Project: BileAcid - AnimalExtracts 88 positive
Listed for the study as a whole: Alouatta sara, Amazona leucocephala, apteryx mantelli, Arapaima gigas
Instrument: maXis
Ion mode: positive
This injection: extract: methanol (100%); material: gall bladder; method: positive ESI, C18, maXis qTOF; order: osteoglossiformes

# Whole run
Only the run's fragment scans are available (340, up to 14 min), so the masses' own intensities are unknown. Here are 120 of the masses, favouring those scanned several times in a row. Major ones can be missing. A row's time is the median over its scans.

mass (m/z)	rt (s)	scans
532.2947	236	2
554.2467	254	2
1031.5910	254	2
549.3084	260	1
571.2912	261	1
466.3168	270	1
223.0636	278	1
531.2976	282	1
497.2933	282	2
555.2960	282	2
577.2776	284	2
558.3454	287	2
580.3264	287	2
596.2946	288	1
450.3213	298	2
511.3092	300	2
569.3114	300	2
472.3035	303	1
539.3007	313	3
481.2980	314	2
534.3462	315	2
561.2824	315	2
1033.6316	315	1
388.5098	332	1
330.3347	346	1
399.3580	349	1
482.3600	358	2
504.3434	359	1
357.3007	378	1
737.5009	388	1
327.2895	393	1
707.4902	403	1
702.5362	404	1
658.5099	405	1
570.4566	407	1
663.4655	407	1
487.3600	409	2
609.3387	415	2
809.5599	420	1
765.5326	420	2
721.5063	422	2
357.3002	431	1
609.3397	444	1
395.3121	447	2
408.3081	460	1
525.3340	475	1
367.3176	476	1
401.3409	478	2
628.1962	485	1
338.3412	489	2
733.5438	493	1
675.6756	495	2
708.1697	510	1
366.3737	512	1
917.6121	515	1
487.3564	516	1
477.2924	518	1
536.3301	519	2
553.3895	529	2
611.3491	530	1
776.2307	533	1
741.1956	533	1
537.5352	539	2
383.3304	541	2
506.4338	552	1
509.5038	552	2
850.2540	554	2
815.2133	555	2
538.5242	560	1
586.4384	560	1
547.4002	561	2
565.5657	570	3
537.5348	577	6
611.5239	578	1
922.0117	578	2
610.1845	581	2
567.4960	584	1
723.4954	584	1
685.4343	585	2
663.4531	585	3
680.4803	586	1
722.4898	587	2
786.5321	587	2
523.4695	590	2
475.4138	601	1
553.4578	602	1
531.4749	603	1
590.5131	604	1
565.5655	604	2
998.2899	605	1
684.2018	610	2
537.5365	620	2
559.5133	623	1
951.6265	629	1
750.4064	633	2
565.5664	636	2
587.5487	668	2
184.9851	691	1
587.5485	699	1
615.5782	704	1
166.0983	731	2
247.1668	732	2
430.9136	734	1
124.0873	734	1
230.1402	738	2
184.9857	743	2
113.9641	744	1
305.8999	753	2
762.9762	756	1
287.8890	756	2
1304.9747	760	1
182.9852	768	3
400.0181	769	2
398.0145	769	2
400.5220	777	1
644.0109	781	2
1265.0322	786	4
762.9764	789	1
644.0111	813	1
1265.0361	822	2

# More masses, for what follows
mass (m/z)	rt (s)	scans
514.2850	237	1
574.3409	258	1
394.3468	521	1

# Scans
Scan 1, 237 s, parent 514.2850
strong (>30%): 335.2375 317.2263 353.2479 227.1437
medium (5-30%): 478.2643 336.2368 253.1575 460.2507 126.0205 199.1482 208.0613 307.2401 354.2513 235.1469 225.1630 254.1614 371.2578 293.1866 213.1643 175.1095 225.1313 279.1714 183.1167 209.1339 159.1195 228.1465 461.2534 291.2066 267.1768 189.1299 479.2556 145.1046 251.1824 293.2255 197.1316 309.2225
Tentatively 7-oxo-taurodeoxycholate, CC(CCC(=O)NCCS(=O)(=O)O)C1CCC2C3C(=O)CC4CC(O)CCC4(C)C3CC(O)C12C (C26H43NO7S, [M+H]+).
Candidates for C26H43NO7S [M+H]+, with the chance of each: 7-oxo-taurodeoxycholate, CC(CCC(=O)NCCS(=O)(=O)O)C1CCC2C3C(=O)CC4CC(O)CCC4(C)C3CC(O)C12C 68% | something else 32%
Annotated peaks: 145.1046 C8H17S+ | 159.1195 C9H19S+ | 183.1167 C14H15+ | 199.1482 C15H19+ | 208.0613 C10H10NO4+ | 213.1643 C16H21+ | 225.1313 C13H21OS+ | 225.1630 C17H21+ | 227.1437 C16H19O+ | 251.1824 C16H27S+ | 254.1614 C10H24NO6+ | 267.1768 C16H27OS+ | 317.2263 C24H29+ | 335.2375 C24H31O+ | 353.2479 C24H33O2+ | 371.2578 C24H35O3+ | 460.2507 C26H38NO4S+ (loss of 3 H2O) | 478.2643 C26H40NO5S+ (loss of 2 H2O)

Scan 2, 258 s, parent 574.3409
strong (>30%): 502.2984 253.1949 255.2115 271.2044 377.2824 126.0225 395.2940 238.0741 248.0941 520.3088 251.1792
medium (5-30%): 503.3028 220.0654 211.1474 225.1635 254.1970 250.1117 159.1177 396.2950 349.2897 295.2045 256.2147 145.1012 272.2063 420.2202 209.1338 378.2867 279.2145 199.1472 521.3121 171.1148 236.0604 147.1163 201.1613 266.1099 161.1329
[M+H]+ of C29H51NO8S; probably CC(CCC(O)C(C)C(=O)NCCS(=O)(=O)O)C1CCC2C3C(O)CC4CC(O)CCC4(C)C3CC(O)C12C or a near isomer.
Annotated peaks: 126.0225 C2H8NO3S+ | 145.1012 C11H13+ | 147.1163 C11H15+ | 159.1177 C12H15+ | 161.1329 C12H17+ | 209.1338 C16H17+ | 211.1474 C16H19+ | 225.1635 C17H21+ | 238.0741 C8H16NO5S+ | 248.0941 C10H18NO4S+ | 250.1117 C10H20NO4S+ | 251.1792 C19H23+ | 253.1949 C19H25+ | 255.2115 C19H27+ | 279.2145 C18H31S+ | 295.2045 C21H27O+ | 349.2897 C26H37+ | 377.2824 C27H37O+ | 395.2940 C27H39O2+ | 502.2984 C29H44NO4S+ | 520.3088 C29H46NO5S+ (loss of 3 H2O)

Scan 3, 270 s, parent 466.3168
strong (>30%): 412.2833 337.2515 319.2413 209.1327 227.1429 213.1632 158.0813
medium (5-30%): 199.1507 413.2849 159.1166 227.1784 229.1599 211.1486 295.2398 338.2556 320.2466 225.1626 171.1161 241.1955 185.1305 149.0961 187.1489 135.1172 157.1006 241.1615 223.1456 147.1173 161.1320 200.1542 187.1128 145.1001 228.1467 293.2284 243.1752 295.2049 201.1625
Level 3: C26H43NO6 | [M+H]+ | glycocholic acid or isomer | CC(CCC(=O)NCC(=O)O)C1CCC2C3C(O)CC4CC(O)CCC4(C)C3CC(O)C12C.
Annotated peaks: 147.1173 C11H15+ | 149.0961 C10H13O+ | 157.1006 C12H13+ | 158.0813 C7H12NO3+ | 159.1166 C12H15+ | 161.1320 C12H17+ | 171.1161 C13H15+ | 187.1489 C14H19+ | 209.1327 C16H17+ | 211.1486 C16H19+ | 213.1632 C16H21+ | 227.1429 C16H19O+ | 229.1599 C16H21O+ | 241.1955 C18H25+ | 243.1752 C17H23O+ | 319.2413 C24H31+ | 337.2515 C24H33O+ | 412.2833 C26H38NO3+ (loss of 3 H2O)

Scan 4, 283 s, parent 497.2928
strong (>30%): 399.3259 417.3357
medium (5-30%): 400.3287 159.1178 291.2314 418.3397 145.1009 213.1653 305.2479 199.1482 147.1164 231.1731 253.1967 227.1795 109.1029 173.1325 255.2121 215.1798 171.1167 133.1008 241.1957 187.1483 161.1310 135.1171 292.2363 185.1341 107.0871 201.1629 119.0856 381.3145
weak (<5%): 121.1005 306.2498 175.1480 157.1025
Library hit: CARP toxin; C27H48O8S; [M+H-2H2O]+; OC1CC2C(C(O)CC3CC(O)CCC32C)C2CCC(C(C)CCCC(CO)COS(=O)(=O)O)C12C.
Annotated peaks: 119.0856 C9H11+ | 121.1005 C9H13+ | 133.1008 C10H13+ | 135.1171 C10H15+ | 145.1009 C11H13+ | 147.1164 C11H15+ | 159.1178 C12H15+ | 171.1167 C13H15+ | 173.1325 C13H17+ | 175.1480 C13H19+ | 187.1483 C14H19+ | 199.1482 C15H19+ | 215.1798 C16H23+ | 227.1795 C17H23+ | 241.1957 C18H25+ | 255.2121 C19H27+ | 291.2314 C19H31O2+ | 305.2479 C20H33O2+ (loss of C7H12O4S) | 399.3259 C27H43O2+ (loss of H2O4S) | 417.3357 C27H45O3+ (loss of SO3)

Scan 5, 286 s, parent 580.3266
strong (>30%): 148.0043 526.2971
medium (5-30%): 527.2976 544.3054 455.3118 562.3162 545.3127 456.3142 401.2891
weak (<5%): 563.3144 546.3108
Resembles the [M+Na]+ spectrum of Taurocholic acid (CC(CCC(=O)NCCS(=O)(=O)O)C1CCC2C3C(O)CC4CC(O)CCC4(C)C3CC(O)C12C, m/z 538.2809); the precursor differs by +C3H6. So [M+Na]+ of C29H51NO7S. The link is tentative.
Annotated peaks: 148.0043 C2H7NNaO3S+ | 455.3118 C27H44NaO4+ (loss of C2H7NO3S) | 562.3162 C29H49NNaO6S+ (loss of H2O)

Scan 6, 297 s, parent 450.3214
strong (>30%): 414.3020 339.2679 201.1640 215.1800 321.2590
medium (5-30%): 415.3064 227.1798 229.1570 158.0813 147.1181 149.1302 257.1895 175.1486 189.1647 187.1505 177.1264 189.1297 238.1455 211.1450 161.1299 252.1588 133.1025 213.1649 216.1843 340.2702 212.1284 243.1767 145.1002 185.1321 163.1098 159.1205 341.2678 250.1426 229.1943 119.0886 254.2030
[M+H]+ of C26H43NO5, probably Glycoursodeoxycholic acid, CC(CCC(=O)NCC(=O)O)C1CCC2C3C(O)CC4CC(O)CCC4(C)C3CCC12C.
Candidates for C26H43NO5 [M+H]+, with the chance of each: Glycoursodeoxycholic acid, CC(CCC(=O)NCC(=O)O)C1CCC2C3C(O)CC4CC(O)CCC4(C)C3CCC12C 82% | glycodeoxycholic acid, CC(CCC(=O)NCC(=O)O)C1CCC2C3CCC4CC(O)CCC4(C)C3CC(O)C12C 3% | something else 15%
Annotated peaks: 158.0813 C7H12NO3+ | 175.1486 C13H19+ | 185.1321 C14H17+ | 189.1647 C14H21+ | 201.1640 C15H21+ | 212.1284 C11H18NO3+ | 213.1649 C16H21+ | 215.1800 C16H23+ | 227.1798 C17H23+ | 229.1943 C17H25+ | 252.1588 C14H22NO3+ (loss of C12H22O2) | 257.1895 C18H25O+ (loss of C8H19NO4) | 321.2590 C24H33+ | 339.2679 C24H35O+ | 341.2678 C20H37O4+ (loss of C6H7NO) | 414.3020 C26H40NO3+ (loss of 2 H2O)

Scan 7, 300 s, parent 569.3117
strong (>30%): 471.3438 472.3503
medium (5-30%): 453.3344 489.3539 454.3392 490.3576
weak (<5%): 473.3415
Ion C28H50NaO8S+, likely [M+Na]+ of C28H50O8S; structure open.
Annotated peaks: 471.3438 C28H48NaO4+ (loss of H2O4S) | 472.3503 C28H49NaO4+• | 489.3539 C28H50NaO5+ (loss of SO3)

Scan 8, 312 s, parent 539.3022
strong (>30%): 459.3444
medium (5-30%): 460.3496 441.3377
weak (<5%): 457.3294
Ion C27H48NaO7S+, likely [M+Na]+ of C27H48O7S; structure open. Likely class: Steroids and steroid derivatives. This scan alone may not settle the call.
Annotated peaks: 457.3294 C27H46NaO4+ (loss of H2O3S) | 459.3444 C27H48NaO4+ (loss of SO3)

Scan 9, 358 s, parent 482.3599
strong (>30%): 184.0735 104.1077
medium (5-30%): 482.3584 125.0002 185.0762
Likely the lipid LPC O-16:0 (C24H52NO6P, [M+H]+).
Annotated peaks: 104.1077 C5H14NO+ | 125.0002 C2H6O4P+ | 184.0735 C5H15NO4P+ | 482.3584 C24H53NO6P+ precursor

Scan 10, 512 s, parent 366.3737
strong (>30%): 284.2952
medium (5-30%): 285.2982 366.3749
[M+H]+ of C24H47NO; probably N-cyclohexyloctadecanamide, CCCCCCCCCCCCCCCCCC(=O)NC1CCCCC1 or a near isomer.
Annotated peaks: 284.2952 C18H38NO+ (loss of C6H10) | 366.3749 C24H48NO+ precursor

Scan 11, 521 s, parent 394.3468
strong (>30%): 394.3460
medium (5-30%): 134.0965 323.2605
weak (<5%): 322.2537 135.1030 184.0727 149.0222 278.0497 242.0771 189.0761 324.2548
Tentatively DODPA, CC(C)(C)CC(C)(C)c1ccc(Nc2ccc(C(C)(C)CC(C)(C)C)cc2)cc1 (C28H43N, [M+H]+).
Candidates for C28H43N [M+H]+, with the chance of each: DODPA, CC(C)(C)CC(C)(C)c1ccc(Nc2ccc(C(C)(C)CC(C)(C)C)cc2)cc1 69% | CCCCCC(C)(C)c1ccc(Nc2ccc(C(C)(C)CCCCC)cc2)cc1 12% | CCC(C)(C)C(C)(C)c1ccc(Nc2ccc(C(C)(C)C(C)(C)CC)cc2)cc1 4% | something else 15%
Annotated peaks: 134.0965 C9H12N+ | 322.2537 C23H32N+ (loss of C5H12) | 323.2605 C23H33N+• | 394.3460 C28H44N+ precursor

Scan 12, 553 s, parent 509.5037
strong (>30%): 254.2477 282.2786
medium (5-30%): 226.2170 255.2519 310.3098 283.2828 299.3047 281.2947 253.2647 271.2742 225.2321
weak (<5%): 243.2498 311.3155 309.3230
[M+H]+ of C32H64N2O2; a weak lead is N-[2-(tetradecanoylamino)ethyl]hexadecanamide, CCCCCCCCCCCCCCCC(=O)NCCNC(=O)CCCCCCCCCCCCC or something close to it.
Annotated peaks: 225.2321 C14H29N2+ | 226.2170 C14H28NO+ | 253.2647 C16H33N2+ | 254.2477 C16H32NO+ | 271.2742 C16H35N2O+ | 281.2947 C18H37N2+ | 282.2786 C18H36NO+ | 299.3047 C18H39N2O+ | 310.3098 C20H40NO+ (loss of C12H25NO)

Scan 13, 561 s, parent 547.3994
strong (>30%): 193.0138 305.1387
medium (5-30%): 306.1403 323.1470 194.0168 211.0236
Ion C33H55O6+, likely [M+H]+ of C33H54O6; structure open. Likely class: Benzene and substituted derivatives.
Candidates for C33H54O6 [M+H]+, with the chance of each: Tris(2-ethylhexyl)trimellitate, CCCCC(CC)COC(=O)c1ccc(C(=O)OCC(CC)CCCC)c(C(=O)OCC(CC)CCCC)c1 27% | trioctyl benzene-1,2,4-tricarboxylate, CCCCCCCCOC(=O)c1ccc(C(=O)OCCCCCCCC)c(C(=O)OCCCCCCCC)c1 19% | tris(6-methylheptyl) benzene-1,2,4-tricarboxylate, CC(C)CCCCCOC(=O)c1ccc(C(=O)OCCCCCC(C)C)c(C(=O)OCCCCCC(C)C)c1 5% | trioctan-2-yl benzene-1,2,4-tricarboxylate, CCCCCCC(C)OC(=O)c1ccc(C(=O)OC(C)CCCCCC)c(C(=O)OC(C)CCCCCC)c1 4% | something else 45%
Annotated peaks: 193.0138 C9H5O5+ | 211.0236 C9H7O6+ | 305.1387 C17H21O5+

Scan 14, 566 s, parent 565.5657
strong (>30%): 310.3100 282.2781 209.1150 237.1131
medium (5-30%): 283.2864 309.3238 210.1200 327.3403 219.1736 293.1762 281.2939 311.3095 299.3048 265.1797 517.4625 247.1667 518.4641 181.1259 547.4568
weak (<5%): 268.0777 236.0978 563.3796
[M+H]+ of C36H72N2O2; probably N-[2-(hexadecanoylamino)ethyl]octadecanamide, CCCCCCCCCCCCCCCCCC(=O)NCCNC(=O)CCCCCCCCCCCCCCC or a near isomer.
Annotated peaks: 219.1736 C15H23O+ | 282.2781 C18H36NO+ | 299.3048 C18H39N2O+ | 310.3100 C20H40NO+

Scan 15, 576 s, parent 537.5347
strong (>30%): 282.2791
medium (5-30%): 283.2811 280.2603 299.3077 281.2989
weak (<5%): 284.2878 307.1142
Ion C34H69N2O2+, likely [M+H]+ of C34H68N2O2; structure open. This scan alone may not settle the call.
Candidates for C34H68N2O2 [M+H]+, with the chance of each: N-[2-(hexadecanoylamino)ethyl]hexadecanamide, CCCCCCCCCCCCCCCC(=O)NCCNC(=O)CCCCCCCCCCCCCCC 36% | something else 64%
Annotated peaks: 282.2791 C18H36NO+

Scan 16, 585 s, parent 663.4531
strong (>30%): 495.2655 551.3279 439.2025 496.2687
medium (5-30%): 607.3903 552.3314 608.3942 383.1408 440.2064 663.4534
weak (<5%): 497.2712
[M+H]+, C42H63O4P, CC(C)(C)c1ccc(OP(=O)(Oc2ccc(C(C)(C)C)cc2C(C)(C)C)Oc2ccc(C(C)(C)C)cc2C(C)(C)C)c(C(C)(C)C)c1, Tris(2,4-di-tert-butylphenyl)phosphate [level 2].
Annotated peaks: 383.1408 C22H24O4P+ | 439.2025 C26H32O4P+ | 495.2655 C30H40O4P+ (loss of C12H24) | 551.3279 C34H48O4P+ (loss of C8H16) | 607.3903 C38H56O4P+ (loss of C4H8) | 663.4534 C42H64O4P+ precursor

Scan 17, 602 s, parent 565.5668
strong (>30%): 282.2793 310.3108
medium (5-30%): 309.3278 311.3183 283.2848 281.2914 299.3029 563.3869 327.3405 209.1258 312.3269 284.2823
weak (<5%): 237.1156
[M+H]+ of C36H72N2O2; probably N-[2-(hexadecanoylamino)ethyl]octadecanamide, CCCCCCCCCCCCCCCCCC(=O)NCCNC(=O)CCCCCCCCCCCCCCC or a near isomer. Likely class: Fatty Acyls.
Annotated peaks: 282.2793 C18H36NO+ | 309.3278 C20H41N2+ | 310.3108 C20H40NO+ | 312.3269 C20H42NO+

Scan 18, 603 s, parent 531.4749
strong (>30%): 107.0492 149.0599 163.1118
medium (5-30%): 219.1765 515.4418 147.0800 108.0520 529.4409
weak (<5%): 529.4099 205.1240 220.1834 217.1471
[M+H]+ of C35H62O3; probably Irganox 1076, CCCCCCCCCCCCCCCCCCOC(=O)CCc1cc(C(C)(C)C)c(O)c(C(C)(C)C)c1 or a near isomer.
Annotated peaks: 107.0492 C7H7O+ | 147.0800 C10H11O+ | 149.0599 C9H9O2+ | 163.1118 C11H15O+

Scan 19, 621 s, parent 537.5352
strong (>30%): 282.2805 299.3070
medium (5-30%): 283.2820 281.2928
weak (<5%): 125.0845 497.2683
[M+H]+ of C34H68N2O2; a weak lead is N-[2-(hexadecanoylamino)ethyl]hexadecanamide, CCCCCCCCCCCCCCCC(=O)NCCNC(=O)CCCCCCCCCCCCCCC or something close to it. This scan alone may not settle the call.
Annotated peaks: 282.2805 C18H36NO+ | 299.3070 C18H39N2O+

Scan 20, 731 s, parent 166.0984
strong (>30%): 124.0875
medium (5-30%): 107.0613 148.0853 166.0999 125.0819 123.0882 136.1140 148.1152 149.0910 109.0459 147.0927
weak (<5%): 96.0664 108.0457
Ion C8H12N3O+, likely [M+H]+ of C8H11N3O; structure open. This scan alone may not settle the call.
Annotated peaks: 107.0613 C6H7N2+ (loss of C2H5NO) | 124.0875 C6H10N3+ (loss of C2H2O)

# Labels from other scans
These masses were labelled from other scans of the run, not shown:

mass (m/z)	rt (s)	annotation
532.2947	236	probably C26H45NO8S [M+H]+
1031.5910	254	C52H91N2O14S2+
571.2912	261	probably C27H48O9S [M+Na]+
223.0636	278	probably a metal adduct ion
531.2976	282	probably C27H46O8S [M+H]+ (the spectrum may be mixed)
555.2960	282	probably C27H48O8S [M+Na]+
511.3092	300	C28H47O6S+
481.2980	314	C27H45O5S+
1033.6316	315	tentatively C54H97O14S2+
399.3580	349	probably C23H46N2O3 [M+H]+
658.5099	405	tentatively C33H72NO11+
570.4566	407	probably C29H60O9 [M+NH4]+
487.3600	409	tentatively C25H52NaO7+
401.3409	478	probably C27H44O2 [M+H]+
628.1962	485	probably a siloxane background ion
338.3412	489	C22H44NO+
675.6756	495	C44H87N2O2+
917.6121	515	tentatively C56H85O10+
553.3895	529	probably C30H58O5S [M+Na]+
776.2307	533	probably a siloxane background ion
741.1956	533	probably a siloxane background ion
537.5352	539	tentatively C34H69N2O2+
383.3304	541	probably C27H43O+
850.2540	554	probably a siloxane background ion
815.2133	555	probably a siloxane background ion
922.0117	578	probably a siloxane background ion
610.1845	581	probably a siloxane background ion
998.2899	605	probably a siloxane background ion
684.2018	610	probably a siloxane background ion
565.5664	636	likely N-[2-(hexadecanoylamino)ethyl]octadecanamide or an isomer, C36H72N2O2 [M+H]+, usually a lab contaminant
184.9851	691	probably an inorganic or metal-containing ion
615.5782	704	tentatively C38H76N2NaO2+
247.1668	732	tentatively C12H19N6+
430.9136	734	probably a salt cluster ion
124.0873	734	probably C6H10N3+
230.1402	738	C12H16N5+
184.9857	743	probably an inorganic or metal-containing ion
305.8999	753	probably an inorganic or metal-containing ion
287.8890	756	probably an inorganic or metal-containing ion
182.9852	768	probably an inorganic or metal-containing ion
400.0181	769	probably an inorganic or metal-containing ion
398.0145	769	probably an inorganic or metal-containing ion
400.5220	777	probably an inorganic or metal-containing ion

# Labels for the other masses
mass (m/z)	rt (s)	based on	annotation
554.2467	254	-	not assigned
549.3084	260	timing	probably [M+H]+ of the molecule that gives 571.2912 (C27H48O9S)
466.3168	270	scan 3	tentatively glycocholic acid or an isomer, C26H43NO6 [M+H]+
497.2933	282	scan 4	putatively CARP toxin, C27H48O8S [M+H-2H2O]+
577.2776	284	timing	probably [M+2Na-H]+ of the molecule that gives 555.2960 (C27H48O8S)
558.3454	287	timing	probably [M+H]+ of the molecule that gives 580.3264 (C29H51NO7S)
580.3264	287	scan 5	probably C29H51NO7S [M+Na]+
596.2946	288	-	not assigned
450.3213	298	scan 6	likely Glycoursodeoxycholic acid, C26H43NO5 [M+H]+
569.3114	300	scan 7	probably C28H50O8S [M+Na]+
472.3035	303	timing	probably [M+Na]+ of the molecule that gives 450.3213 (likely Glycoursodeoxycholic acid)
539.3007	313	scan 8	probably C27H48O7S [M+Na]+
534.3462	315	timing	probably [M+NH4]+ of the molecule that gives 539.3007 (C27H48O7S)
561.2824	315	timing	probably [M+2Na-H]+ of the molecule that gives 539.3007 (C27H48O7S)
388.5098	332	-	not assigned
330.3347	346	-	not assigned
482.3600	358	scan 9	likely LPC O-16:0, C24H52NO6P [M+H]+
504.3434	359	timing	probably [M+Na]+ of the molecule that gives 482.3600 (likely LPC O-16:0)
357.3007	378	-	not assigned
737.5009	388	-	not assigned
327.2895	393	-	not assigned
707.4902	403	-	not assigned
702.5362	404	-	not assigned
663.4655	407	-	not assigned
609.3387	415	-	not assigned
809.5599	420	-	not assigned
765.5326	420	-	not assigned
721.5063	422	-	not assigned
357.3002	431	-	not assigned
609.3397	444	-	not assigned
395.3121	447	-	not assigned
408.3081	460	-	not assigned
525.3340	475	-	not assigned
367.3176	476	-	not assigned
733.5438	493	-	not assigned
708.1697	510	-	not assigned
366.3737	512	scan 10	likely N-cyclohexyloctadecanamide or an isomer, C24H47NO [M+H]+, usually a lab contaminant
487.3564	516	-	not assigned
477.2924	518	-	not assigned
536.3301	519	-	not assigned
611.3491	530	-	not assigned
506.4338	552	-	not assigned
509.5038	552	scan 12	tentatively N-[2-(tetradecanoylamino)ethyl]hexadecanamide or an isomer, C32H64N2O2 [M+H]+, usually a lab contaminant
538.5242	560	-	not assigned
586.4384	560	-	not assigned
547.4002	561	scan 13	probably C33H54O6 [M+H]+
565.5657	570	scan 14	likely N-[2-(hexadecanoylamino)ethyl]octadecanamide or an isomer, C36H72N2O2 [M+H]+, usually a lab contaminant
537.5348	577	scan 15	probably C34H68N2O2 [M+H]+
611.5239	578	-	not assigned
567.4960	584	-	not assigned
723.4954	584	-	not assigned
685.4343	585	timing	probably [M+Na]+ of the molecule that gives 663.4531 (putatively Tris(2,4-di-tert-butylphenyl)phosphate), usually a lab contaminant
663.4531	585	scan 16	putatively Tris(2,4-di-tert-butylphenyl)phosphate, C42H63O4P [M+H]+, usually a lab contaminant
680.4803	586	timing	probably [M+NH4]+ of the molecule that gives 663.4531 (putatively Tris(2,4-di-tert-butylphenyl)phosphate), usually a lab contaminant
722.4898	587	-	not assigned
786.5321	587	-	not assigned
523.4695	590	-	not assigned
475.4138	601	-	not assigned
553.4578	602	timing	probably [M+Na]+ of the molecule that gives 531.4749 (likely Irganox 1076 or an isomer), usually a lab contaminant
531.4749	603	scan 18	likely Irganox 1076 or an isomer, C35H62O3 [M+H]+, usually a lab contaminant
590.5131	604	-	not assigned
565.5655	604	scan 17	likely N-[2-(hexadecanoylamino)ethyl]octadecanamide or an isomer, C36H72N2O2 [M+H]+, usually a lab contaminant
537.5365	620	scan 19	tentatively N-[2-(hexadecanoylamino)ethyl]hexadecanamide or an isomer, C34H68N2O2 [M+H]+, usually a lab contaminant
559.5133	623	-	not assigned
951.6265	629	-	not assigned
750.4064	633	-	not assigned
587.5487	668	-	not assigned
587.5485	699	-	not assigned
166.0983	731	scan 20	probably C8H11N3O [M+H]+
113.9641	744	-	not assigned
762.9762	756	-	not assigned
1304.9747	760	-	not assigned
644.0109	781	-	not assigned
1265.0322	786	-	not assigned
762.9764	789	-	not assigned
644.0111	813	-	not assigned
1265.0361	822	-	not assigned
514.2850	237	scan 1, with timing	tentatively 7-oxo-taurodeoxycholate, C26H43NO7S [M+H]+, though it may just be [M+H-H2O]+ of the molecule that gives 532.2947 (C26H45NO8S)
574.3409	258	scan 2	likely CC(CCC(O)C(C)C(=O)NCCS(=O)(=O)O)C1CCC2C3C(O)CC4CC(O)CCC4(C)C3CC(O)C12C or an isomer, C29H51NO8S [M+H]+
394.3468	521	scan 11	tentatively DODPA, C28H43N [M+H]+, usually a lab contaminant

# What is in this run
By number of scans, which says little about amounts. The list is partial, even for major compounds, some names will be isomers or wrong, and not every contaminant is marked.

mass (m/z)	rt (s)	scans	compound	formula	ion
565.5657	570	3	likely N-[2-(hexadecanoylamino)ethyl]octadecanamide or an isomer, usually a lab contaminant	C36H72N2O2	[M+H]+
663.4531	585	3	putatively Tris(2,4-di-tert-butylphenyl)phosphate, usually a lab contaminant	C42H63O4P	[M+H]+
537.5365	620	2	tentatively N-[2-(hexadecanoylamino)ethyl]hexadecanamide or an isomer, usually a lab contaminant	C34H68N2O2	[M+H]+
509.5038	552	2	tentatively N-[2-(tetradecanoylamino)ethyl]hexadecanamide or an isomer, usually a lab contaminant	C32H64N2O2	[M+H]+
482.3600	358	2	likely LPC O-16:0	C24H52NO6P	[M+H]+
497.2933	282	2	putatively CARP toxin	C27H48O8S	[M+H-2H2O]+
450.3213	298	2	likely Glycoursodeoxycholic acid	C26H43NO5	[M+H]+
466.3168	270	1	tentatively glycocholic acid or an isomer	C26H43NO6	[M+H]+
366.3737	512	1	likely N-cyclohexyloctadecanamide or an isomer, usually a lab contaminant	C24H47NO	[M+H]+
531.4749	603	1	likely Irganox 1076 or an isomer, usually a lab contaminant	C35H62O3	[M+H]+
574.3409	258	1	likely CC(CCC(O)C(C)C(=O)NCCS(=O)(=O)O)C1CCC2C3C(O)CC4CC(O)CCC4(C)C3CC(O)C12C or an isomer	C29H51NO8S	[M+H]+
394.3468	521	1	tentatively DODPA, usually a lab contaminant	C28H43N	[M+H]+